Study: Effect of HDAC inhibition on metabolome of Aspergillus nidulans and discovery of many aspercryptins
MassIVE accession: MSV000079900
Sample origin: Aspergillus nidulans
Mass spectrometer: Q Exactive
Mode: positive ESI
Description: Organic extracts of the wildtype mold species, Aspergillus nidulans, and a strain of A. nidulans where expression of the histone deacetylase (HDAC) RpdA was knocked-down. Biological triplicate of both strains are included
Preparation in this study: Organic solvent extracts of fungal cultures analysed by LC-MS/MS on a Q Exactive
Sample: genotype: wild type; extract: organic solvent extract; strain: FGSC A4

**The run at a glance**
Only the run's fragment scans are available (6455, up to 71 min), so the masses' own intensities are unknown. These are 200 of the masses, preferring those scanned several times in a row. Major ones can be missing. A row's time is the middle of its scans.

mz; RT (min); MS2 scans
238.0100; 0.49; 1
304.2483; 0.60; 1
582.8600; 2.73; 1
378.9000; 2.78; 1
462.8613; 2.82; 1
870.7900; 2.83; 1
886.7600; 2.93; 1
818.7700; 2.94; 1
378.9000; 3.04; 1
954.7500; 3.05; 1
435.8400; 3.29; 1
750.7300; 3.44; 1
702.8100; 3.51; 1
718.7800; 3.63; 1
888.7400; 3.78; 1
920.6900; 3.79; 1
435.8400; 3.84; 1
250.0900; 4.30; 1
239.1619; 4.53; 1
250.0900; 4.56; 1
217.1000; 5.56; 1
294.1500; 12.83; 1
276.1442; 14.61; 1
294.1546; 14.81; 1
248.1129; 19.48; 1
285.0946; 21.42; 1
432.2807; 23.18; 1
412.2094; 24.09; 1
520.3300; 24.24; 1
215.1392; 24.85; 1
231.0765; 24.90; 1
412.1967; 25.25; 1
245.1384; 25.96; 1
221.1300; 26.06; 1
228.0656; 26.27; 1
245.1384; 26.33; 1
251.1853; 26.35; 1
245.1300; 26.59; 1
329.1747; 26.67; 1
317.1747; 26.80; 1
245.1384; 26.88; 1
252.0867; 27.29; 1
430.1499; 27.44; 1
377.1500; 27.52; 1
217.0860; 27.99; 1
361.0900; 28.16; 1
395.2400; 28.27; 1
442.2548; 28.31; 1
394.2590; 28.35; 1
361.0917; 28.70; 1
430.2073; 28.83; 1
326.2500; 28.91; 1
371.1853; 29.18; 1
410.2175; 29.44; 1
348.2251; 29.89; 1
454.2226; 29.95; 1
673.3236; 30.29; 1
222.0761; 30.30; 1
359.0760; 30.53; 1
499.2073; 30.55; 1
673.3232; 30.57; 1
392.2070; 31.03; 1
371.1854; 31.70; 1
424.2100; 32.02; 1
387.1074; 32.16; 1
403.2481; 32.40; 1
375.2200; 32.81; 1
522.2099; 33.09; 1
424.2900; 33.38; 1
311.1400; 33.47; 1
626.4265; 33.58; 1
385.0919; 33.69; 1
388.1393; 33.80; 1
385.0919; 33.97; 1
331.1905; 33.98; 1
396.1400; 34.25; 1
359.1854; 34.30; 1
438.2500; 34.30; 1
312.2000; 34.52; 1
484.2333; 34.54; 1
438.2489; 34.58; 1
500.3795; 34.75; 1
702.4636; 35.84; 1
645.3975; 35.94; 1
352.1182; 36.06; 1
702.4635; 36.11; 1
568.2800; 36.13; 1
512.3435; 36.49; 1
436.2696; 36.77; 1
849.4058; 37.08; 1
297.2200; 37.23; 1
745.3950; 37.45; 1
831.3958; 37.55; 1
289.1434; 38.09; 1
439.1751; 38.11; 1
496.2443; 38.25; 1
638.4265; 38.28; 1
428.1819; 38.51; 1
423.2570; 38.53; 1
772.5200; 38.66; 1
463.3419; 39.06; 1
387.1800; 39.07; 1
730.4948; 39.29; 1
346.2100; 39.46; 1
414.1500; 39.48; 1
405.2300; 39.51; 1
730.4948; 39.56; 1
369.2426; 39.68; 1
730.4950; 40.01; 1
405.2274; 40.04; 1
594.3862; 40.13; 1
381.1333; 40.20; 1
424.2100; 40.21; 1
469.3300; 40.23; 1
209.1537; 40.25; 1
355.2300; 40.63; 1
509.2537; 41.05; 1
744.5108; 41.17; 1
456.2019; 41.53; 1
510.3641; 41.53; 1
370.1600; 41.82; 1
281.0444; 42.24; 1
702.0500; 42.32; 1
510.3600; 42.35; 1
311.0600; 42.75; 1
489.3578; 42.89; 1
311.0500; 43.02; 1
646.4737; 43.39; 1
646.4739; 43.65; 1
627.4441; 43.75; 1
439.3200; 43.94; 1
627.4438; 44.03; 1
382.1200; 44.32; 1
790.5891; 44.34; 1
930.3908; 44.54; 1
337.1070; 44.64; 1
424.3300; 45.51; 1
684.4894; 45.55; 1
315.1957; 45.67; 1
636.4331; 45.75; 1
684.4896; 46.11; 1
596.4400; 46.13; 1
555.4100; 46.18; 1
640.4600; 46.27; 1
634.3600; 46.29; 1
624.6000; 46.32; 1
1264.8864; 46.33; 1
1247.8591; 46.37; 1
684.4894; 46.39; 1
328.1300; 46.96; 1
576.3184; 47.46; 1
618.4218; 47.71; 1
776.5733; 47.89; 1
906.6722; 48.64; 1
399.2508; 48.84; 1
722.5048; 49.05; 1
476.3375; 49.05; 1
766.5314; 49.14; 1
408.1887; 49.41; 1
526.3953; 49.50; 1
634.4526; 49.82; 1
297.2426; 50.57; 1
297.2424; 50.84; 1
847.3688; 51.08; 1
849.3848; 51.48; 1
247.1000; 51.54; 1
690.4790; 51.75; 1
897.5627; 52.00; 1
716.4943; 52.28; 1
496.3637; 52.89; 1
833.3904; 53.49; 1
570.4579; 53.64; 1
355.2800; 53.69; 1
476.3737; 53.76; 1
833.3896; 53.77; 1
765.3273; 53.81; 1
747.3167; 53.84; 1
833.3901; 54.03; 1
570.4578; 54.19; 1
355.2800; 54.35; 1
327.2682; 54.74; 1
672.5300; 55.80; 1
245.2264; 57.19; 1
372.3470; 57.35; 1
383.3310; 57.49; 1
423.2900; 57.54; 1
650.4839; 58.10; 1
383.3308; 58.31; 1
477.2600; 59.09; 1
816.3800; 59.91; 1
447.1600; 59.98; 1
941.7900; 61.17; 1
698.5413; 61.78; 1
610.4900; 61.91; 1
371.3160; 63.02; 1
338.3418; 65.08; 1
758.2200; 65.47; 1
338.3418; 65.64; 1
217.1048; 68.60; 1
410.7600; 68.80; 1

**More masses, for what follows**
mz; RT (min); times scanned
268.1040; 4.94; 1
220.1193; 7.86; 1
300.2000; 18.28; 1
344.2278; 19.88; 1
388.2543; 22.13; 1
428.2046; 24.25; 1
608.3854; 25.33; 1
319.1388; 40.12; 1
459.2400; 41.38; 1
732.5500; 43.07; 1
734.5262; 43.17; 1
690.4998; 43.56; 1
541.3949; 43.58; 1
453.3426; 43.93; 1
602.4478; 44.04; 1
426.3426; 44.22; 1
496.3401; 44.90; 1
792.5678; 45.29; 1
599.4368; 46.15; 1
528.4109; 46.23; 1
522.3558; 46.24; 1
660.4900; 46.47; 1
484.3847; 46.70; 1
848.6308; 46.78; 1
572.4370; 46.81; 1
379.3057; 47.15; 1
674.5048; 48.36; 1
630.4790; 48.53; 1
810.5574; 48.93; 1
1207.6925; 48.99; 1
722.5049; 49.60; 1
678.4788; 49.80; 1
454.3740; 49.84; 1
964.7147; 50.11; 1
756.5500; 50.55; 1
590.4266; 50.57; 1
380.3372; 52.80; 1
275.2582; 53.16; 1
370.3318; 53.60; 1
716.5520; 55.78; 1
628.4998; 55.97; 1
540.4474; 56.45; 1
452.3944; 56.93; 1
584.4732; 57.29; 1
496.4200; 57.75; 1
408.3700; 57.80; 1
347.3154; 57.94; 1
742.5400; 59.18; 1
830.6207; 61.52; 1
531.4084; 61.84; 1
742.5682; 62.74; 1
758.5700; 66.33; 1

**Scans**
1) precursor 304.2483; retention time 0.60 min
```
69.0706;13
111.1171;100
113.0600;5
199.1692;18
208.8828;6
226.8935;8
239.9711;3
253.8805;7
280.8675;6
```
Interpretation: Tentatively 2,2,4-Trimethyl-1,3-pentadienol diisobutyrate, CC(C)C(=O)OCC(C)(C)C(OC(=O)C(C)C)C(C)C or a related isomer (C16H30O4, [M+NH4]+). Class: Carboxylic acids and derivatives.
Possible structures for C16H30O4 [M+NH4]+ (probability):
2,2,4-Trimethyl-1,3-pentadienol diisobutyrate, CC(C)C(=O)OCC(C)(C)C(OC(=O)C(C)C)C(C)C (0.35)
(3-butanoyloxy-2,2,4-trimethylpentyl) butanoate, CCCC(=O)OCC(C)(C)C(OC(=O)CCC)C(C)C (0.10)
2,4,4-trimethylpentane-1,3-diyl bis(2-methylpropanoate), CC(C)C(=O)OCC(C)C(OC(=O)C(C)C)C(C)(C)C (0.05)
other (0.50)
Peak formulas, by exact mass:
69.0706 C5H9+
111.1171 C8H15+ (C8H19NO4 lost)
113.0600 C6H9O2+
199.1692 C12H23O2+ (C4H11NO2 lost)

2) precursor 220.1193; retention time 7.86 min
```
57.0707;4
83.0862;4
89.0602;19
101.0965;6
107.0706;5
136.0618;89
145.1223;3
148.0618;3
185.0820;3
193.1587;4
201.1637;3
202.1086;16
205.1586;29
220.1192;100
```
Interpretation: Zeatin, CC(=CCNc1nc[nH]c2ncnc1-2)CO or a close isomer (C10H13N5O, [M+H]+). Class: Imidazopyrimidines.
Possible structures for C10H13N5O [M+H]+ (probability):
Zeatin, CC(=CCNc1nc[nH]c2ncnc1-2)CO (0.31)
other (0.69)
Peak formulas, by exact mass:
57.0707 C4H9+ (C6H5N5O lost)
83.0862 C6H11+ (C4H3N5O lost)
136.0618 C5H6N5+ (C5H8O lost)
202.1086 C10H12N5+ (H2O lost)
220.1192 C10H14N5O+ precursor

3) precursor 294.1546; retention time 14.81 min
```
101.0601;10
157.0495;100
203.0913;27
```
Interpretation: [M+NH4]+ of C12H20O7; probably Triethyl citrate, CCOC(=O)CC(O)(CC(=O)OCC)C(=O)OCC or a near isomer. Class: Carboxylic acids and derivatives.
Possible structures for C12H20O7 [M+NH4]+ (probability):
Triethyl citrate, CCOC(=O)CC(O)(CC(=O)OCC)C(=O)OCC (0.43)
other (0.57)
Peak formulas, by exact mass:
101.0601 C5H9O2+ (C7H15NO5 lost)
157.0495 C7H9O4+
203.0913 C9H15O5+ (C3H9NO2 lost)

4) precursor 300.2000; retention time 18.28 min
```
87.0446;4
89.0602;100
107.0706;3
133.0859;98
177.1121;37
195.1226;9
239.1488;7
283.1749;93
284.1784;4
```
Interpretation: C12H26O7, seen as [M+NH4]+; assigned to Hexaethylene glycol, OCCOCCOCCOCCOCCOCCO. Class: Organooxygen compounds.
Possible structures for C12H26O7 [M+NH4]+ (probability):
Hexaethylene glycol, OCCOCCOCCOCCOCCOCCO (0.94)
other (0.06)
Peak formulas, by exact mass:
89.0602 C4H9O2+
133.0859 C6H13O3+
195.1226 C8H19O5+ (C4H11NO2 lost)
239.1488 C10H23O6+ (C2H7NO lost)
283.1749 C12H27O7+ (NH3 lost)

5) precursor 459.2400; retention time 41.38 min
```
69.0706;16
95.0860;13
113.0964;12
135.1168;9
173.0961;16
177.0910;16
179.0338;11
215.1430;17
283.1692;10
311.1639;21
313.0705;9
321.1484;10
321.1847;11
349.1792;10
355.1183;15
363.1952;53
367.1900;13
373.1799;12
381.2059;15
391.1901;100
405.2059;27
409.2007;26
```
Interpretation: Tentatively Preaustinoid A2, C=C1C2(C)CC3C4(C)C=CC(=O)OC(C)(C)C4CCC3(C)C1(C(=O)OC)C(=O)C(C)(O)C2=O or a related isomer (C26H34O7, [M+H]+).
Possible structures for C26H34O7 [M+H]+ (probability):
Preaustinoid A2, C=C1C2(C)CC3C4(C)C=CC(=O)OC(C)(C)C4CCC3(C)C1(C(=O)OC)C(=O)C(C)(O)C2=O (0.14)
Berkeleyone C, C=C(C)C1=CCC2(C)C(CC3(C)C(=C)C2(C(=O)OC)C(=O)C(C)(O)C3=O)C1(C)CCC(=O)O (0.04)
other (0.82)
Peak formulas, by exact mass:
69.0706 C5H9+
95.0860 C7H11+
113.0964 C7H13O+
135.1168 C10H15+
173.0961 C12H13O+
177.0910 C11H13O2+
179.0338 C9H7O4+
215.1430 C15H19O+
283.1692 C19H23O2+ (C7H12O5 lost)
311.1639 C20H23O3+ (C6H12O4 lost)
321.1847 C22H25O2+ (C4H10O5 lost)
349.1792 C23H25O3+
363.1952 C24H27O3+
367.1900 C23H27O4+ (C3H8O3 lost)
373.1799 C25H25O3+
381.2059 C24H29O4+ (C2H6O3 lost)
391.1901 C25H27O4+
405.2059 C26H29O4+ (3 H2O lost)
409.2007 C25H29O5+

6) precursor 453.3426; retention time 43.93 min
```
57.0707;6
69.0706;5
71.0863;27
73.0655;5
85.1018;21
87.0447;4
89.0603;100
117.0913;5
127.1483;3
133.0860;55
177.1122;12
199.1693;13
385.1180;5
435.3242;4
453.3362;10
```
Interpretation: Tentatively CCCCCCCCCOCCOCCOCCOCCOCCOCCOCCO (C23H48O8, [M+H]+). Class: Organooxygen compounds.
Possible structures for C23H48O8 [M+H]+ (probability):
CCCCCCCCCOCCOCCOCCOCCOCCOCCOCCO (0.53)
CC(C)CCCCCCOCCOCCOCCOCCOCCOCCOCCO (in silico) (0.03)
other (0.44)
Peak formulas, by exact mass:
57.0707 C4H9+
69.0706 C5H9+
71.0863 C5H11+
73.0655 C4H9O+
85.1018 C6H13+
89.0603 C4H9O2+
117.0913 C6H13O2+
133.0860 C6H13O3+
177.1122 C8H17O4+
199.1693 C12H23O2+

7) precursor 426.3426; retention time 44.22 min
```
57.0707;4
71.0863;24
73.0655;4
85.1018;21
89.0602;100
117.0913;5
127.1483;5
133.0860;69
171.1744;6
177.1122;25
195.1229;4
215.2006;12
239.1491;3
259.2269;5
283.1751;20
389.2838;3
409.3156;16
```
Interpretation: Tentatively CCCCCCCCCOCCOCCOCCOCCOCCOCCO or a related isomer (C21H44O7, [M+NH4]+). Class: Organooxygen compounds.
Possible structures for C21H44O7 [M+NH4]+ (probability):
CCCCCCCCCOCCOCCOCCOCCOCCOCCO (0.37)
CC(C)CCCCCCOCCOCCOCCOCCOCCOCCO (in silico) (0.04)
other (0.59)
Peak formulas, by exact mass:
71.0863 C5H11+
85.1018 C6H13+
89.0602 C4H9O2+
117.0913 C6H13O2+
127.1483 C9H19+
133.0860 C6H13O3+
171.1744 C11H23O+
177.1122 C8H17O4+
195.1229 C8H19O5+
215.2006 C13H27O2+
283.1751 C12H27O7+ (C9H21N lost)
409.3156 C21H45O7+ (NH3 lost)

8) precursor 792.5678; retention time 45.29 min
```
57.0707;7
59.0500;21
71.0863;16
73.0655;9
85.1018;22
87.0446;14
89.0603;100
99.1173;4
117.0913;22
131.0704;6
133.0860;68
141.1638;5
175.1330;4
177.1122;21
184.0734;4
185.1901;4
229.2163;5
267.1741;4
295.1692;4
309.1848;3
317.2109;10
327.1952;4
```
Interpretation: Tentatively CCCCCCCCCCOCCOCCOCCOCCOCCOCCOCCOCCOCCOCCOCCOCCOCCOCCO or a related isomer (C38H78O15, [M+NH4]+). Class: Organooxygen compounds.
Peak formulas, by exact mass:
57.0707 C4H9+
59.0500 C3H7O+
71.0863 C5H11+
73.0655 C4H9O+
85.1018 C6H13+
87.0446 C4H7O2+
89.0603 C4H9O2+
117.0913 C6H13O2+
131.0704 C6H11O3+
133.0860 C6H13O3+
141.1638 C10H21+
177.1122 C8H17O4+
229.2163 C14H29O2+
295.1692 C20H23O2+
317.2109 C20H29O3+
327.1952 C21H27O3+

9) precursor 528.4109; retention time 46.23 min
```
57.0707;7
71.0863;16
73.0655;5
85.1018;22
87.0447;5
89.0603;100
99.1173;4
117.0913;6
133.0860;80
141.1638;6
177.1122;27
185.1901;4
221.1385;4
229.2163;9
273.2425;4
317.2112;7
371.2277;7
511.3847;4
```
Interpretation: [M+NH4]+ of C26H54O9; probably CCCCCCCCCCOCCOCCOCCOCCOCCOCCOCCOCCO or a near isomer. Class: Organooxygen compounds.
Peak formulas, by exact mass:
57.0707 C4H9+
71.0863 C5H11+
73.0655 C4H9O+
85.1018 C6H13+
87.0447 C4H7O2+
89.0603 C4H9O2+
117.0913 C6H13O2+
133.0860 C6H13O3+
141.1638 C10H21+
177.1122 C8H17O4+
185.1901 C12H25O+
229.2163 C14H29O2+
273.2425 C16H33O3+
371.2277 C16H35O9+ (C10H23N lost)

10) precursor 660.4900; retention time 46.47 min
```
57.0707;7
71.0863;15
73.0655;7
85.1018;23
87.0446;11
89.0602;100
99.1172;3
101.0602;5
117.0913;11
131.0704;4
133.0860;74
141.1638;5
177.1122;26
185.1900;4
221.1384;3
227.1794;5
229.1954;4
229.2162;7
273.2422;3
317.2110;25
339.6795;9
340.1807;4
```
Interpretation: Tentatively CCCCCCCCCCOCCOCCOCCOCCOCCOCCOCCOCCOCCOCCOCCO or a related isomer (C32H66O12, [M+NH4]+). Class: Organooxygen compounds.
Peak formulas, by exact mass:
57.0707 C4H9+
71.0863 C5H11+
73.0655 C4H9O+
85.1018 C6H13+
87.0446 C4H7O2+
89.0602 C4H9O2+
101.0602 C5H9O2+
117.0913 C6H13O2+
131.0704 C6H11O3+
133.0860 C6H13O3+
141.1638 C10H21+
177.1122 C8H17O4+
185.1900 C12H25O+
227.1794 C17H23+
229.2162 C14H29O2+
317.2110 C20H29O3+

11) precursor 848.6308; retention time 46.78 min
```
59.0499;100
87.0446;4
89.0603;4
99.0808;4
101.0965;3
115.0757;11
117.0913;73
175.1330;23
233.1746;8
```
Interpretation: [M+NH4]+ of C42H86O15, probably CC(O)COC(C)COC(C)COC(C)COC(C)COC(C)COC(C)COC(C)COC(C)COC(C)COC(C)COC(C)COC(C)COC(C)CO. Class: Organooxygen compounds.
Possible structures for C42H86O15 [M+NH4]+ (probability):
CC(O)COC(C)COC(C)COC(C)COC(C)COC(C)COC(C)COC(C)COC(C)COC(C)COC(C)COC(C)COC(C)COC(C)CO (0.79)
other (0.21)
Peak formulas, by exact mass:
59.0499 C3H7O+
89.0603 C4H9O2+
99.0808 C6H11O+
115.0757 C6H11O2+
117.0913 C6H13O2+
175.1330 C9H19O3+
233.1746 C12H25O4+

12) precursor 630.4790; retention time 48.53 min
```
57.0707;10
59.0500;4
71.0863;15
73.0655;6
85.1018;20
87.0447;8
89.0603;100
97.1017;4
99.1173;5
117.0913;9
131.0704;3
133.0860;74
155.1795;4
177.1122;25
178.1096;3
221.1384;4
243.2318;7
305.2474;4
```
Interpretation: Tentatively CCCCCCCCCCCOCCOCCOCCOCCOCCOCCOCCOCCOCCOCCO or a related isomer (C31H64O11, [M+NH4]+). Class: Organooxygen compounds.
Peak formulas, by exact mass:
57.0707 C4H9+
71.0863 C5H11+
73.0655 C4H9O+
85.1018 C6H13+
87.0447 C4H7O2+
89.0603 C4H9O2+
99.1173 C7H15+
117.0913 C6H13O2+
133.0860 C6H13O3+
177.1122 C8H17O4+
243.2318 C15H31O2+

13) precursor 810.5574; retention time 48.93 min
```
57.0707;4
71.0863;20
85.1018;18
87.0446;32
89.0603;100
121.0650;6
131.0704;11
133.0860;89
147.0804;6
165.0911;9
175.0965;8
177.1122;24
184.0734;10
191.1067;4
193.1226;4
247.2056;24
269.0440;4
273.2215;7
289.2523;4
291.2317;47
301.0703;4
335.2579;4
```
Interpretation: Tentatively CCCCCCCCCc1ccc(OCCOCCOCCOCCOCCOCCOCCOCCOCCOCCOCCOCCOCCO)cc1 or a related isomer (C41H76O14, [M+NH4]+).
Possible structures for C41H76O14 [M+NH4]+ (probability):
CCCCCCCCCc1ccc(OCCOCCOCCOCCOCCOCCOCCOCCOCCOCCOCCOCCOCCO)cc1 (0.23)
CCCCCCC(C)(C)c1ccc(OCCOCCOCCOCCOCCOCCOCCOCCOCCOCCOCCOCCOCCO)cc1 (0.05)
CCC(C)CCC(CC)c1ccc(OCCOCCOCCOCCOCCOCCOCCOCCOCCOCCOCCOCCOCCO)cc1 (0.05)
CCCCCC(C)(CC)c1ccc(OCCOCCOCCOCCOCCOCCOCCOCCOCCOCCOCCOCCOCCO)cc1 (0.03)
other (0.64)
Peak formulas, by exact mass:
57.0707 C4H9+
71.0863 C5H11+
85.1018 C6H13+
87.0446 C4H7O2+
89.0603 C4H9O2+
121.0650 C8H9O+
131.0704 C6H11O3+
133.0860 C6H13O3+
147.0804 C10H11O+
165.0911 C10H13O2+
175.0965 C8H15O4+
177.1122 C8H17O4+
191.1067 C12H15O2+
247.2056 C17H27O+
269.0440 C15H9O5+
273.2215 C19H29O+
289.2523 C20H33O+
291.2317 C19H31O2+
301.0703 C16H13O6+

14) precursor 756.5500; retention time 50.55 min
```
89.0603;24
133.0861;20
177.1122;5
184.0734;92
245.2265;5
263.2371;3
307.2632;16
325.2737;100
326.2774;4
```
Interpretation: Level 3: PC 34:3 | C42H78NO8P | [M+H]+.
Peak formulas, by exact mass:
184.0734 C5H15NO4P+
245.2265 C18H29+
307.2632 C20H35O2+
325.2737 C20H37O3+

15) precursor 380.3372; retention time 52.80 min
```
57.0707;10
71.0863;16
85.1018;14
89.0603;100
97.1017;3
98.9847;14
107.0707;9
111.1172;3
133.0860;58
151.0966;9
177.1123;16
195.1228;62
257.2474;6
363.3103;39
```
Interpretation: [M+NH4]+ of C20H42O5; probably 3,6,9,12-Tetraoxatetracosan-1-ol, CCCCCCCCCCCCOCCOCCOCCOCCO or a near isomer. Class: Organooxygen compounds.
Peak formulas, by exact mass:
57.0707 C4H9+
71.0863 C5H11+
85.1018 C6H13+
107.0707 C4H11O3+
151.0966 C6H15O4+
195.1228 C8H19O5+ (C12H27N lost)
363.3103 C20H43O5+ (NH3 lost)

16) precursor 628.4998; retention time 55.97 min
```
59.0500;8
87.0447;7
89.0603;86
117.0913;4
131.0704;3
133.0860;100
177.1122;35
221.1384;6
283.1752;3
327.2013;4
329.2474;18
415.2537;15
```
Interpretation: Tentatively CCCCCCCCCCCCCCOCCOCCOCCOCCOCCOCCOCCOCCOCCO or a related isomer (C32H66O10, [M+NH4]+). Class: Organooxygen compounds.
Peak formulas, by exact mass:
59.0500 C3H7O+
87.0447 C4H7O2+
89.0603 C4H9O2+
117.0913 C6H13O2+
133.0860 C6H13O3+
177.1122 C8H17O4+
221.1384 C10H21O5+
329.2474 C22H33O2+
415.2537 C18H39O10+

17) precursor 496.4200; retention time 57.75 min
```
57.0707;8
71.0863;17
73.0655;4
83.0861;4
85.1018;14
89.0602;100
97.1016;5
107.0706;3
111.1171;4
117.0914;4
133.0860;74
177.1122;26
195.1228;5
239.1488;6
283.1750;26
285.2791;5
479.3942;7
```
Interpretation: Tentatively 3,6,9,12,15,18-Hexaoxadotriacontan-1-ol, CCCCCCCCCCCCCCOCCOCCOCCOCCOCCOCCO or a related isomer (C26H54O7, [M+NH4]+). Class: Organooxygen compounds.
Peak formulas, by exact mass:
57.0707 C4H9+
71.0863 C5H11+
83.0861 C6H11+
85.1018 C6H13+
97.1016 C7H13+
111.1171 C8H15+
117.0914 C6H13O2+
195.1228 C8H19O5+
239.1488 C10H23O6+
283.1750 C12H27O7+
479.3942 C26H55O7+ (NH3 lost)

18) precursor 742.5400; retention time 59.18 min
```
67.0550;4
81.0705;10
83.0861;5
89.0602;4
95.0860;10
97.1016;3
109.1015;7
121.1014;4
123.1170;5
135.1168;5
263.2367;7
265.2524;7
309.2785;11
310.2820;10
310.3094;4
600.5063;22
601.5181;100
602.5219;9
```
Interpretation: [M+H]+ of PE 36:3, C41H76NO8P (rule-based lipid annotation). Only the total of carbons and double bonds is known.
Peak formulas, by exact mass:
67.0550 C5H7+
81.0705 C6H9+
83.0861 C6H11+
95.0860 C7H11+
109.1015 C8H13+
121.1014 C9H13+
123.1170 C9H15+
135.1168 C10H15+
263.2367 C18H31O+
265.2524 C18H33O+
309.2785 C20H37O2+
601.5181 C39H69O4+ (C2H8NO4P lost)

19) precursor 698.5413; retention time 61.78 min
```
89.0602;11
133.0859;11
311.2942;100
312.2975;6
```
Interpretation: Tentatively CCCCCCCCCCCCCCCCCC(=O)OCCOCCOCCOCCOCCOCCOCCOCCOCCO or a related isomer (C36H72O11, [M+NH4]+). Class: Fatty Acyls.
Peak formulas, by exact mass:
89.0602 C4H9O2+
133.0859 C6H13O3+
311.2942 C20H39O2+

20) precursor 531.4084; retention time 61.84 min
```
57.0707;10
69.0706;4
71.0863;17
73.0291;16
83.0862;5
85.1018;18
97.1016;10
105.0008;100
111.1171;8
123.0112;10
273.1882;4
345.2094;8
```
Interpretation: [M+H]+ of C30H58O5S; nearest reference CCCCCCCCCCCCOC(=O)CCSCCC(=O)OCCCCCCC(O)CCCCC, or a close isomer. Chain isomers are possible. (Carboxylic acids and derivatives).
Peak formulas, by exact mass:
71.0863 C5H11+
73.0291 C3H5O2+
83.0862 C6H11+
85.1018 C6H13+
97.1016 C7H13+
105.0008 C3H5O2S+
111.1171 C8H15+
123.0112 C3H7O3S+
273.1882 C15H29O2S+
345.2094 C18H33O4S+ (C12H26O lost)

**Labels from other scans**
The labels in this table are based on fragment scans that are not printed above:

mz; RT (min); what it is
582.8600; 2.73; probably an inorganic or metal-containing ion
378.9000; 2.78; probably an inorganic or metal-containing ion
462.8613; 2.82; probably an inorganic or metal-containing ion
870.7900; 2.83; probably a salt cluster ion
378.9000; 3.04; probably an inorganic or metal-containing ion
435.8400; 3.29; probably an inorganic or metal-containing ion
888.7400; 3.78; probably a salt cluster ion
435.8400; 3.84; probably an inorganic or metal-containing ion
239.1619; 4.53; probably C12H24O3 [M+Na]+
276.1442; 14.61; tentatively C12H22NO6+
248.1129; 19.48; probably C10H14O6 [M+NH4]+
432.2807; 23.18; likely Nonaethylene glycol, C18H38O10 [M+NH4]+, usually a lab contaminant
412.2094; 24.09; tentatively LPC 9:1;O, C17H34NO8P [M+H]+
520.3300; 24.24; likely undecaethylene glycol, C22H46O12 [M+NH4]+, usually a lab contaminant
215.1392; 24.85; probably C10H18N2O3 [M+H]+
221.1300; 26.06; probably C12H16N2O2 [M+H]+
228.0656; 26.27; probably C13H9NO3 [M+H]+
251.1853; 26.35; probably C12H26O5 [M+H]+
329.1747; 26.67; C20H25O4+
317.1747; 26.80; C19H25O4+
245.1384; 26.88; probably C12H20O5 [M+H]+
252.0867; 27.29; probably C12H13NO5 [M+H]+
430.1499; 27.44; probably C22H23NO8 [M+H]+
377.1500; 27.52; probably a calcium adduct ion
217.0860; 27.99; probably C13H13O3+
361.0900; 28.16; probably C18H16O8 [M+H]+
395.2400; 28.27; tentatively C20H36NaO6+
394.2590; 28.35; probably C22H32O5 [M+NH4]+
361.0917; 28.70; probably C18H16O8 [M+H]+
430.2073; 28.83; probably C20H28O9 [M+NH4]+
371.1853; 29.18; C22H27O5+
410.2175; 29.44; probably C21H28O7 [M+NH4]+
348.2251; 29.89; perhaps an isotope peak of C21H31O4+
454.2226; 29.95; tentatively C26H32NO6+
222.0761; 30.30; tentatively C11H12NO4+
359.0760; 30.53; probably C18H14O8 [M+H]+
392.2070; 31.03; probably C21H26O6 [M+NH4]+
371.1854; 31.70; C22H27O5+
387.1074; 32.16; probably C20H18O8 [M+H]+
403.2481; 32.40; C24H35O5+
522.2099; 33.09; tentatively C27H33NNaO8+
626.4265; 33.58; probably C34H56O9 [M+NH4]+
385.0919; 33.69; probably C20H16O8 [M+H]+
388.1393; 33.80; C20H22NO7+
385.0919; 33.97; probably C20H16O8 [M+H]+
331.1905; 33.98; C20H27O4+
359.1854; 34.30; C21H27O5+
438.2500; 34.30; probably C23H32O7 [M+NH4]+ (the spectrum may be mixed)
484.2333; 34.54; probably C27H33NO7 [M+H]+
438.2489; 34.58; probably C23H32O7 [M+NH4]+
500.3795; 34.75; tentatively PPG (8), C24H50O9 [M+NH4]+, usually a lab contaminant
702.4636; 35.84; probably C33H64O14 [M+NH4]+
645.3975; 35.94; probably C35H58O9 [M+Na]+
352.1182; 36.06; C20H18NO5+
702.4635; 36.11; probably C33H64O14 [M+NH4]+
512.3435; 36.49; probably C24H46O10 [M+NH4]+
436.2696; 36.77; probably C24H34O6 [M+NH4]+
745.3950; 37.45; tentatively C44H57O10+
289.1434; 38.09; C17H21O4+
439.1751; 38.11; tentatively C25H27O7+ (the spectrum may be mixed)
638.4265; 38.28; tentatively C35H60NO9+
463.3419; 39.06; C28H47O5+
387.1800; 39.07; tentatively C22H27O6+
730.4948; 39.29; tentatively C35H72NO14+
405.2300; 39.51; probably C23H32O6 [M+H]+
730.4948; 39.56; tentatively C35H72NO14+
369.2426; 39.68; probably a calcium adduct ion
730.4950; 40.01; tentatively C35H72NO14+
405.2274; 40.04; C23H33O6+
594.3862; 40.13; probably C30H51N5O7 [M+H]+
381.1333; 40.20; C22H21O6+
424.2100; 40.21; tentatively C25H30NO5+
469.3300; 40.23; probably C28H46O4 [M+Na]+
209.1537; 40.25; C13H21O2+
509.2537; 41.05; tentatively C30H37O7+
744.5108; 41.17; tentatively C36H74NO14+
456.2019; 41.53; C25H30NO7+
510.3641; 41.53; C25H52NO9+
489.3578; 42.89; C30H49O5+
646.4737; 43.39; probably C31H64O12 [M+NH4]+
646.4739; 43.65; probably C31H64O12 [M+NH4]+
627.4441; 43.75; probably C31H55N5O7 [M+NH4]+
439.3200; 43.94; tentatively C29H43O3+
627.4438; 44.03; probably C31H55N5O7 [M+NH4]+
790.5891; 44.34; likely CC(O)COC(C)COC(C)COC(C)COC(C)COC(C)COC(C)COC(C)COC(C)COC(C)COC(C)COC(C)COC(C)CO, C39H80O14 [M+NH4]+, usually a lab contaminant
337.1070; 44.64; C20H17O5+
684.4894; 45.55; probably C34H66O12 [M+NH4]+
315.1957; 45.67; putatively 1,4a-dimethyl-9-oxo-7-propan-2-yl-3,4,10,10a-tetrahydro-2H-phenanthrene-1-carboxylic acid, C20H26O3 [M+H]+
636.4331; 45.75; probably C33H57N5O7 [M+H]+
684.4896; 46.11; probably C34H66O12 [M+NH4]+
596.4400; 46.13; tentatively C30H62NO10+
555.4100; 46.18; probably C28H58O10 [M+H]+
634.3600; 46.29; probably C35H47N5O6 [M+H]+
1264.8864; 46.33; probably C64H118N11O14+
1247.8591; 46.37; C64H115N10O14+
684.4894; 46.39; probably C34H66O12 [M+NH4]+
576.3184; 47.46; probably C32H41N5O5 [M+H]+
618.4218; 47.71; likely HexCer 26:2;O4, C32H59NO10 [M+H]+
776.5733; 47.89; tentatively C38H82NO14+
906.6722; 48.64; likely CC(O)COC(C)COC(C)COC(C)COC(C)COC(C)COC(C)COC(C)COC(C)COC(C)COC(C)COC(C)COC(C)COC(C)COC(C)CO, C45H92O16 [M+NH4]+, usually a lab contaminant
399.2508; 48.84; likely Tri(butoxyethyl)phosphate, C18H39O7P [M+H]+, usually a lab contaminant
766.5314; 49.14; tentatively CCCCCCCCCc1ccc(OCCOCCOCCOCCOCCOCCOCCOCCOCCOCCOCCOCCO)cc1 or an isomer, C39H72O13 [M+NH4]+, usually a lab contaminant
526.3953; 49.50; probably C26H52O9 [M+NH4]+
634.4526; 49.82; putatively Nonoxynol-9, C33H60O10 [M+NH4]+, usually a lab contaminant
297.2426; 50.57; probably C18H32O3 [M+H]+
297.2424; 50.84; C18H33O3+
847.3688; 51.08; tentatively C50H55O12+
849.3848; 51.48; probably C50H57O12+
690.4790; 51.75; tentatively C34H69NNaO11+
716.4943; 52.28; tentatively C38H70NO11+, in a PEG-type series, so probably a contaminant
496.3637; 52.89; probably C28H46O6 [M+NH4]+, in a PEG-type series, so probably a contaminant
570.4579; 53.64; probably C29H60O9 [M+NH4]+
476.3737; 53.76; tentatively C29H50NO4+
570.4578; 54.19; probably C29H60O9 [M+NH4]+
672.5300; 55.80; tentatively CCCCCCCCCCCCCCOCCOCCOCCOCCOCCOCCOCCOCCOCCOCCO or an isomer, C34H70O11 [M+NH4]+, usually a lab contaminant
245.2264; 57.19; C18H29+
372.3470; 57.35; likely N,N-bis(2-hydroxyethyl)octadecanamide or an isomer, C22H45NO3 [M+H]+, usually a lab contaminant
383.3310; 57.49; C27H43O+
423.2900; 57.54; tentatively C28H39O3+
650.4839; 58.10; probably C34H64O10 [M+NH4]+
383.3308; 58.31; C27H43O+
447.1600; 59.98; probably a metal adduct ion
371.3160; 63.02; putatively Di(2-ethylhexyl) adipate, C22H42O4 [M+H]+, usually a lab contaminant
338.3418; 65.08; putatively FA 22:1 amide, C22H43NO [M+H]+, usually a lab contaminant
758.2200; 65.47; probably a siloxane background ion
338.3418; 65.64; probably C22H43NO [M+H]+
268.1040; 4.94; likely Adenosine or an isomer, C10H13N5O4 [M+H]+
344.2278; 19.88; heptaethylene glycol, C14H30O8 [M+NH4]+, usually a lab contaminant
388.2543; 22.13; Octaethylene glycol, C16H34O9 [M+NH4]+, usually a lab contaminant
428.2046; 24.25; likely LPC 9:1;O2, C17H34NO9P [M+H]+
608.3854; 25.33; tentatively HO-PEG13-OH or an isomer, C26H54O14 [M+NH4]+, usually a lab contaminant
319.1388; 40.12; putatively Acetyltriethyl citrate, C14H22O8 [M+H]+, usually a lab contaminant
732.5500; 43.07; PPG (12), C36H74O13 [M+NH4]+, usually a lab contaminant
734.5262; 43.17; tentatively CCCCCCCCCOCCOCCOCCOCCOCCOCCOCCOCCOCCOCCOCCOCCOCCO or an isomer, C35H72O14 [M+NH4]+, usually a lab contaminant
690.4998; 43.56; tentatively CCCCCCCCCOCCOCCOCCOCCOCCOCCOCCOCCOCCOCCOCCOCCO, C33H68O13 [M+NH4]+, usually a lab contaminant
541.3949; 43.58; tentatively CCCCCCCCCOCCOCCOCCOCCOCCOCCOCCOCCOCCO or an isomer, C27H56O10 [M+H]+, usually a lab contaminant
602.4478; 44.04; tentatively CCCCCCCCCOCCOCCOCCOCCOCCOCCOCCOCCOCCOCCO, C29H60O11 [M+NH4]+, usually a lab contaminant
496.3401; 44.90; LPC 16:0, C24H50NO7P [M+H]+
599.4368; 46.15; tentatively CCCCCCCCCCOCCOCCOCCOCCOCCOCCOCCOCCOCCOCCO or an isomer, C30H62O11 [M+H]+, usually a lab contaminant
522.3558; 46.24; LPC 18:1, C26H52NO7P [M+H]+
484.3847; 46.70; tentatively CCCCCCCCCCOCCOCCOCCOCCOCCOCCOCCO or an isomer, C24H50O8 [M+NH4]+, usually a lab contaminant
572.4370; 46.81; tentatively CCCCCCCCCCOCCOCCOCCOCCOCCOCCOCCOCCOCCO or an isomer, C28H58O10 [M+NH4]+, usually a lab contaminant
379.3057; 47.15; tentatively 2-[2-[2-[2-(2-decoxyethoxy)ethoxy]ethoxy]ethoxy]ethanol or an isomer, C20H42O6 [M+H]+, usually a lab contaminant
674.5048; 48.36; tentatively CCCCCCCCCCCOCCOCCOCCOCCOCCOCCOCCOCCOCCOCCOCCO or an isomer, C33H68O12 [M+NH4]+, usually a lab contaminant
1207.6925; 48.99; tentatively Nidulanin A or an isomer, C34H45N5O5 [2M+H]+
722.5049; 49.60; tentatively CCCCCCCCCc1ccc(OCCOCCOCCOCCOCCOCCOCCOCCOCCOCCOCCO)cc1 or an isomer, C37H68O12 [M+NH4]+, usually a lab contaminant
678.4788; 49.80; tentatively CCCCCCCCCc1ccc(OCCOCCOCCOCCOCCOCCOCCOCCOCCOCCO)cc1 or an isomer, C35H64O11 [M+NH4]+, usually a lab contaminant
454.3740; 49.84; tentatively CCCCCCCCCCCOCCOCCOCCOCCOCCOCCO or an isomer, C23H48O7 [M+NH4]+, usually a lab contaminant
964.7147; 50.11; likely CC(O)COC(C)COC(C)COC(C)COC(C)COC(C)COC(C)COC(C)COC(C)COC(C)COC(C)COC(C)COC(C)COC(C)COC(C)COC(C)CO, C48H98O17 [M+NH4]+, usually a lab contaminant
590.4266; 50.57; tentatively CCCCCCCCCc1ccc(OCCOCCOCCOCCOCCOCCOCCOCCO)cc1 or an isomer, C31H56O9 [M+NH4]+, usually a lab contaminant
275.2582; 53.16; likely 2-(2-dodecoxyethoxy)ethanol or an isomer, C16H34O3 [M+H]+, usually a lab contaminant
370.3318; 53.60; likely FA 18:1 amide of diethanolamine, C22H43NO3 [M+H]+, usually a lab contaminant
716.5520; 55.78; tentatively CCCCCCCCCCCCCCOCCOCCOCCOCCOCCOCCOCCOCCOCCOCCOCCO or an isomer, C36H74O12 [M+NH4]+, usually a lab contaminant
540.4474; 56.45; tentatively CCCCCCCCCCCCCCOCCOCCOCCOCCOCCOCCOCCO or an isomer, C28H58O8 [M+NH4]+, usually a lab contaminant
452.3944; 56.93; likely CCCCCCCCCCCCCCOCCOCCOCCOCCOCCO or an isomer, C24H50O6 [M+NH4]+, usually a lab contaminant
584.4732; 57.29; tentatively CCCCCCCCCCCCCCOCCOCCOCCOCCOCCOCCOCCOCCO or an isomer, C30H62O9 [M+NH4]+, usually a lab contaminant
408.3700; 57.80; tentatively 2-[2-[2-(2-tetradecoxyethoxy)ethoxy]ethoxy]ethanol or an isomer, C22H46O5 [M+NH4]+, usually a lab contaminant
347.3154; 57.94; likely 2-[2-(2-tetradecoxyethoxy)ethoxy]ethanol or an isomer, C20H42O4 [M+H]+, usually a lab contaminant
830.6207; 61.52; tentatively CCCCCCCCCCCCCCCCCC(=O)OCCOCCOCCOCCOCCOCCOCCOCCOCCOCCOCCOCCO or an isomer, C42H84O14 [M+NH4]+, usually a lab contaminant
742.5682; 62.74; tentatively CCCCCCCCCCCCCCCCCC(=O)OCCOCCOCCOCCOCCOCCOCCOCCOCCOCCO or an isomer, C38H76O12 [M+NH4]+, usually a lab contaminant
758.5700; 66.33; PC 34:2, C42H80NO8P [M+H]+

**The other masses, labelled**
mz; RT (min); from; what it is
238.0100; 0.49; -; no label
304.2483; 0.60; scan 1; tentatively 2,2,4-Trimethyl-1,3-pentadienol diisobutyrate or an isomer, C16H30O4 [M+NH4]+, usually a lab contaminant
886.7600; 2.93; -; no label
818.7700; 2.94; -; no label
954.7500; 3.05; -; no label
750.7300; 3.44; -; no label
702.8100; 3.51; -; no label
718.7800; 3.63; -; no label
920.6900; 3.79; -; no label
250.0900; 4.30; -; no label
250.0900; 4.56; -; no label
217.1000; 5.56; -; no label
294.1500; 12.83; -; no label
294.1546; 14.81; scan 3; likely Triethyl citrate or an isomer, C12H20O7 [M+NH4]+, usually a lab contaminant
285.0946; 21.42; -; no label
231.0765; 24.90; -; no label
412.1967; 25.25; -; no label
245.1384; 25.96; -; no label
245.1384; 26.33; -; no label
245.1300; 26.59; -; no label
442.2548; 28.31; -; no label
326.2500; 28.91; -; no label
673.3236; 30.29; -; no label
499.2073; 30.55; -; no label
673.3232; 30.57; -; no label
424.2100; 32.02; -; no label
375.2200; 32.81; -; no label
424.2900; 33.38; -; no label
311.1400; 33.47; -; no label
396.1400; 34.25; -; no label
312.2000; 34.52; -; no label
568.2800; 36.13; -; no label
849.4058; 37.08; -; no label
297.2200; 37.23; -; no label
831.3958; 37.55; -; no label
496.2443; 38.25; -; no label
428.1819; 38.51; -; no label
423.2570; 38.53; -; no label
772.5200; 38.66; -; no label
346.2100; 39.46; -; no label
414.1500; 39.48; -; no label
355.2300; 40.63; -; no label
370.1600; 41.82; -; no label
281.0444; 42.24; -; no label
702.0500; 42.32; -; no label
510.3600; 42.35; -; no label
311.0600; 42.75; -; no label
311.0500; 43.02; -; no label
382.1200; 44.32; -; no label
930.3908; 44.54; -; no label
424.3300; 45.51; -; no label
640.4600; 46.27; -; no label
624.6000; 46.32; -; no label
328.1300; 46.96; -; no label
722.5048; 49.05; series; probably an ethoxylated polymer, one of a series 44.026 Da apart in neutral mass
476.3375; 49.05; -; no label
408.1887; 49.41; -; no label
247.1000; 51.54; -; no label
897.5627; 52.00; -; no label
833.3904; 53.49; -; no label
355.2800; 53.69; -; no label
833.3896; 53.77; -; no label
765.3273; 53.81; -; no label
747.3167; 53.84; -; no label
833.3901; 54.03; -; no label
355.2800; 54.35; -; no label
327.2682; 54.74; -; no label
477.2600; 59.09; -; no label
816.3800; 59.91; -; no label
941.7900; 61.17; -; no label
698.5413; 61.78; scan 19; tentatively CCCCCCCCCCCCCCCCCC(=O)OCCOCCOCCOCCOCCOCCOCCOCCOCCO or an isomer, C36H72O11 [M+NH4]+, usually a lab contaminant
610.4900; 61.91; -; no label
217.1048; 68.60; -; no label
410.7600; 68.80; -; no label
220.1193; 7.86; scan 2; Zeatin or an isomer, C10H13N5O [M+H]+
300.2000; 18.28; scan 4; Hexaethylene glycol, C12H26O7 [M+NH4]+, usually a lab contaminant
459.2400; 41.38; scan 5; tentatively Preaustinoid A2 or an isomer, C26H34O7 [M+H]+
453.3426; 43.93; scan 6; tentatively CCCCCCCCCOCCOCCOCCOCCOCCOCCOCCO, C23H48O8 [M+H]+, usually a lab contaminant
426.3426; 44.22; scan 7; tentatively CCCCCCCCCOCCOCCOCCOCCOCCOCCO or an isomer, C21H44O7 [M+NH4]+, usually a lab contaminant
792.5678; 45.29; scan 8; tentatively CCCCCCCCCCOCCOCCOCCOCCOCCOCCOCCOCCOCCOCCOCCOCCOCCOCCO or an isomer, C38H78O15 [M+NH4]+, usually a lab contaminant
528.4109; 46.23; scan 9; likely CCCCCCCCCCOCCOCCOCCOCCOCCOCCOCCOCCO or an isomer, C26H54O9 [M+NH4]+, usually a lab contaminant
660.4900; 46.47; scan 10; tentatively CCCCCCCCCCOCCOCCOCCOCCOCCOCCOCCOCCOCCOCCOCCO or an isomer, C32H66O12 [M+NH4]+, usually a lab contaminant
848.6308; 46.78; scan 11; likely CC(O)COC(C)COC(C)COC(C)COC(C)COC(C)COC(C)COC(C)COC(C)COC(C)COC(C)COC(C)COC(C)COC(C)CO, C42H86O15 [M+NH4]+, usually a lab contaminant
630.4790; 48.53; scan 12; tentatively CCCCCCCCCCCOCCOCCOCCOCCOCCOCCOCCOCCOCCOCCO or an isomer, C31H64O11 [M+NH4]+, usually a lab contaminant
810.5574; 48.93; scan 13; tentatively CCCCCCCCCc1ccc(OCCOCCOCCOCCOCCOCCOCCOCCOCCOCCOCCOCCOCCO)cc1 or an isomer, C41H76O14 [M+NH4]+, usually a lab contaminant
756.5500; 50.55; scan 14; PC 34:3, C42H78NO8P [M+H]+
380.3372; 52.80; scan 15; likely 3,6,9,12-Tetraoxatetracosan-1-ol or an isomer, C20H42O5 [M+NH4]+, usually a lab contaminant
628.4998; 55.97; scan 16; tentatively CCCCCCCCCCCCCCOCCOCCOCCOCCOCCOCCOCCOCCOCCO or an isomer, C32H66O10 [M+NH4]+, usually a lab contaminant
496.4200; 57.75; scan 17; tentatively 3,6,9,12,15,18-Hexaoxadotriacontan-1-ol or an isomer, C26H54O7 [M+NH4]+, usually a lab contaminant
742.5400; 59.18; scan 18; PE 36:3, C41H76NO8P [M+H]+
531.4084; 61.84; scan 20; tentatively CCCCCCCCCCCCOC(=O)CCSCCC(=O)OCCCCCCC(O)CCCCC or an isomer, C30H58O5S [M+H]+, usually a lab contaminant

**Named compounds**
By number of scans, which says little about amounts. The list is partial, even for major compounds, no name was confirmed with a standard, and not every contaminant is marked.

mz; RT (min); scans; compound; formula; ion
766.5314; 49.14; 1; tentatively CCCCCCCCCc1ccc(OCCOCCOCCOCCOCCOCCOCCOCCOCCOCCOCCOCCO)cc1 or an isomer, usually a lab contaminant; C39H72O13; [M+NH4]+
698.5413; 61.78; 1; tentatively CCCCCCCCCCCCCCCCCC(=O)OCCOCCOCCOCCOCCOCCOCCOCCOCCO or an isomer, usually a lab contaminant; C36H72O11; [M+NH4]+
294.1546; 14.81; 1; likely Triethyl citrate or an isomer, usually a lab contaminant; C12H20O7; [M+NH4]+
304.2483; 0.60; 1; tentatively 2,2,4-Trimethyl-1,3-pentadienol diisobutyrate or an isomer, usually a lab contaminant; C16H30O4; [M+NH4]+
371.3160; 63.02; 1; putatively Di(2-ethylhexyl) adipate, usually a lab contaminant; C22H42O4; [M+H]+
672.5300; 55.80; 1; tentatively CCCCCCCCCCCCCCOCCOCCOCCOCCOCCOCCOCCOCCOCCOCCO or an isomer, usually a lab contaminant; C34H70O11; [M+NH4]+
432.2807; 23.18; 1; likely Nonaethylene glycol, usually a lab contaminant; C18H38O10; [M+NH4]+
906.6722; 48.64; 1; likely CC(O)COC(C)COC(C)COC(C)COC(C)COC(C)COC(C)COC(C)COC(C)COC(C)COC(C)COC(C)COC(C)COC(C)COC(C)CO, usually a lab contaminant; C45H92O16; [M+NH4]+
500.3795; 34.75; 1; tentatively PPG (8), usually a lab contaminant; C24H50O9; [M+NH4]+
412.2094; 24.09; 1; tentatively LPC 9:1;O; C17H34NO8P; [M+H]+
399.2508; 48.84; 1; likely Tri(butoxyethyl)phosphate, usually a lab contaminant; C18H39O7P; [M+H]+
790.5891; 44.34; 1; likely CC(O)COC(C)COC(C)COC(C)COC(C)COC(C)COC(C)COC(C)COC(C)COC(C)COC(C)COC(C)COC(C)CO, usually a lab contaminant; C39H80O14; [M+NH4]+
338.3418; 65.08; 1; putatively FA 22:1 amide, usually a lab contaminant; C22H43NO; [M+H]+
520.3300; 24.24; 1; likely undecaethylene glycol, usually a lab contaminant; C22H46O12; [M+NH4]+
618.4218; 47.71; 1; likely HexCer 26:2;O4; C32H59NO10; [M+H]+
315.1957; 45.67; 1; putatively 1,4a-dimethyl-9-oxo-7-propan-2-yl-3,4,10,10a-tetrahydro-2H-phenanthrene-1-carboxylic acid; C20H26O3; [M+H]+
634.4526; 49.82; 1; putatively Nonoxynol-9, usually a lab contaminant; C33H60O10; [M+NH4]+
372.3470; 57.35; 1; likely N,N-bis(2-hydroxyethyl)octadecanamide or an isomer, usually a lab contaminant; C22H45NO3; [M+H]+
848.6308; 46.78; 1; likely CC(O)COC(C)COC(C)COC(C)COC(C)COC(C)COC(C)COC(C)COC(C)COC(C)COC(C)COC(C)COC(C)COC(C)CO, usually a lab contaminant; C42H86O15; [M+NH4]+
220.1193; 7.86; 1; Zeatin or an isomer; C10H13N5O; [M+H]+
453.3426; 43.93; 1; tentatively CCCCCCCCCOCCOCCOCCOCCOCCOCCOCCO, usually a lab contaminant; C23H48O8; [M+H]+
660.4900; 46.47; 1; tentatively CCCCCCCCCCOCCOCCOCCOCCOCCOCCOCCOCCOCCOCCOCCO or an isomer, usually a lab contaminant; C32H66O12; [M+NH4]+
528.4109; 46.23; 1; likely CCCCCCCCCCOCCOCCOCCOCCOCCOCCOCCOCCO or an isomer, usually a lab contaminant; C26H54O9; [M+NH4]+
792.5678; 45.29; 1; tentatively CCCCCCCCCCOCCOCCOCCOCCOCCOCCOCCOCCOCCOCCOCCOCCOCCOCCO or an isomer, usually a lab contaminant; C38H78O15; [M+NH4]+
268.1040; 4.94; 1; likely Adenosine or an isomer; C10H13N5O4; [M+H]+
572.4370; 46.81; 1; tentatively CCCCCCCCCCOCCOCCOCCOCCOCCOCCOCCOCCOCCO or an isomer, usually a lab contaminant; C28H58O10; [M+NH4]+
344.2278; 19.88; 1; heptaethylene glycol, usually a lab contaminant; C14H30O8; [M+NH4]+
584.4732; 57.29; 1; tentatively CCCCCCCCCCCCCCOCCOCCOCCOCCOCCOCCOCCOCCO or an isomer, usually a lab contaminant; C30H62O9; [M+NH4]+
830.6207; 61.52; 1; tentatively CCCCCCCCCCCCCCCCCC(=O)OCCOCCOCCOCCOCCOCCOCCOCCOCCOCCOCCOCCO or an isomer, usually a lab contaminant; C42H84O14; [M+NH4]+
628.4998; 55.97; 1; tentatively CCCCCCCCCCCCCCOCCOCCOCCOCCOCCOCCOCCOCCOCCO or an isomer, usually a lab contaminant; C32H66O10; [M+NH4]+
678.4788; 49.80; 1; tentatively CCCCCCCCCc1ccc(OCCOCCOCCOCCOCCOCCOCCOCCOCCOCCO)cc1 or an isomer, usually a lab contaminant; C35H64O11; [M+NH4]+
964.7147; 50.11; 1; likely CC(O)COC(C)COC(C)COC(C)COC(C)COC(C)COC(C)COC(C)COC(C)COC(C)COC(C)COC(C)COC(C)COC(C)COC(C)COC(C)CO, usually a lab contaminant; C48H98O17; [M+NH4]+
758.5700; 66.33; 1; PC 34:2; C42H80NO8P; [M+H]+
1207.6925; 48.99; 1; tentatively Nidulanin A or an isomer; C34H45N5O5; [2M+H]+
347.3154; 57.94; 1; likely 2-[2-(2-tetradecoxyethoxy)ethoxy]ethanol or an isomer, usually a lab contaminant; C20H42O4; [M+H]+
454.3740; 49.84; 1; tentatively CCCCCCCCCCCOCCOCCOCCOCCOCCOCCO or an isomer, usually a lab contaminant; C23H48O7; [M+NH4]+
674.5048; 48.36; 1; tentatively CCCCCCCCCCCOCCOCCOCCOCCOCCOCCOCCOCCOCCOCCOCCO or an isomer, usually a lab contaminant; C33H68O12; [M+NH4]+
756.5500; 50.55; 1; PC 34:3; C42H78NO8P; [M+H]+
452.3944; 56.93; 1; likely CCCCCCCCCCCCCCOCCOCCOCCOCCOCCO or an isomer, usually a lab contaminant; C24H50O6; [M+NH4]+
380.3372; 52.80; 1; likely 3,6,9,12-Tetraoxatetracosan-1-ol or an isomer, usually a lab contaminant; C20H42O5; [M+NH4]+
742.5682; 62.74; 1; tentatively CCCCCCCCCCCCCCCCCC(=O)OCCOCCOCCOCCOCCOCCOCCOCCOCCOCCO or an isomer, usually a lab contaminant; C38H76O12; [M+NH4]+
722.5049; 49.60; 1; tentatively CCCCCCCCCc1ccc(OCCOCCOCCOCCOCCOCCOCCOCCOCCOCCOCCO)cc1 or an isomer, usually a lab contaminant; C37H68O12; [M+NH4]+
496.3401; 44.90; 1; LPC 16:0; C24H50NO7P; [M+H]+
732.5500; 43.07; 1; PPG (12), usually a lab contaminant; C36H74O13; [M+NH4]+
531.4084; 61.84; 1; tentatively CCCCCCCCCCCCOC(=O)CCSCCC(=O)OCCCCCCC(O)CCCCC or an isomer, usually a lab contaminant; C30H58O5S; [M+H]+
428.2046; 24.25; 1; likely LPC 9:1;O2; C17H34NO9P; [M+H]+
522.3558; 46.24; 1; LPC 18:1; C26H52NO7P; [M+H]+
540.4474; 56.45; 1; tentatively CCCCCCCCCCCCCCOCCOCCOCCOCCOCCOCCOCCO or an isomer, usually a lab contaminant; C28H58O8; [M+NH4]+
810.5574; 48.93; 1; tentatively CCCCCCCCCc1ccc(OCCOCCOCCOCCOCCOCCOCCOCCOCCOCCOCCOCCOCCO)cc1 or an isomer, usually a lab contaminant; C41H76O14; [M+NH4]+
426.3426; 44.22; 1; tentatively CCCCCCCCCOCCOCCOCCOCCOCCOCCO or an isomer, usually a lab contaminant; C21H44O7; [M+NH4]+
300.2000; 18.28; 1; Hexaethylene glycol, usually a lab contaminant; C12H26O7; [M+NH4]+
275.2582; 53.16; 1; likely 2-(2-dodecoxyethoxy)ethanol or an isomer, usually a lab contaminant; C16H34O3; [M+H]+
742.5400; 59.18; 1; PE 36:3; C41H76NO8P; [M+H]+
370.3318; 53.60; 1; likely FA 18:1 amide of diethanolamine, usually a lab contaminant; C22H43NO3; [M+H]+
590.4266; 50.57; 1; tentatively CCCCCCCCCc1ccc(OCCOCCOCCOCCOCCOCCOCCOCCO)cc1 or an isomer, usually a lab contaminant; C31H56O9; [M+NH4]+
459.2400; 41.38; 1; tentatively Preaustinoid A2 or an isomer; C26H34O7; [M+H]+
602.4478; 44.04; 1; tentatively CCCCCCCCCOCCOCCOCCOCCOCCOCCOCCOCCOCCOCCO, usually a lab contaminant; C29H60O11; [M+NH4]+
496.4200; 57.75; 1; tentatively 3,6,9,12,15,18-Hexaoxadotriacontan-1-ol or an isomer, usually a lab contaminant; C26H54O7; [M+NH4]+
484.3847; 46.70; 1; tentatively CCCCCCCCCCOCCOCCOCCOCCOCCOCCOCCO or an isomer, usually a lab contaminant; C24H50O8; [M+NH4]+
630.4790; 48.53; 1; tentatively CCCCCCCCCCCOCCOCCOCCOCCOCCOCCOCCOCCOCCOCCO or an isomer, usually a lab contaminant; C31H64O11; [M+NH4]+
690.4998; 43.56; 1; tentatively CCCCCCCCCOCCOCCOCCOCCOCCOCCOCCOCCOCCOCCOCCOCCO, usually a lab contaminant; C33H68O13; [M+NH4]+
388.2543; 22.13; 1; Octaethylene glycol, usually a lab contaminant; C16H34O9; [M+NH4]+
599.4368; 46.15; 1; tentatively CCCCCCCCCCOCCOCCOCCOCCOCCOCCOCCOCCOCCOCCO or an isomer, usually a lab contaminant; C30H62O11; [M+H]+
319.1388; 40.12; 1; putatively Acetyltriethyl citrate, usually a lab contaminant; C14H22O8; [M+H]+
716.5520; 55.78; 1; tentatively CCCCCCCCCCCCCCOCCOCCOCCOCCOCCOCCOCCOCCOCCOCCOCCO or an isomer, usually a lab contaminant; C36H74O12; [M+NH4]+
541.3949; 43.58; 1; tentatively CCCCCCCCCOCCOCCOCCOCCOCCOCCOCCOCCOCCO or an isomer, usually a lab contaminant; C27H56O10; [M+H]+
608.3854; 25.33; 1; tentatively HO-PEG13-OH or an isomer, usually a lab contaminant; C26H54O14; [M+NH4]+
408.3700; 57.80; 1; tentatively 2-[2-[2-(2-tetradecoxyethoxy)ethoxy]ethoxy]ethanol or an isomer, usually a lab contaminant; C22H46O5; [M+NH4]+
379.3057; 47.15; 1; tentatively 2-[2-[2-[2-(2-decoxyethoxy)ethoxy]ethoxy]ethoxy]ethanol or an isomer, usually a lab contaminant; C20H42O6; [M+H]+
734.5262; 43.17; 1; tentatively CCCCCCCCCOCCOCCOCCOCCOCCOCCOCCOCCOCCOCCOCCOCCOCCO or an isomer, usually a lab contaminant; C35H72O14; [M+NH4]+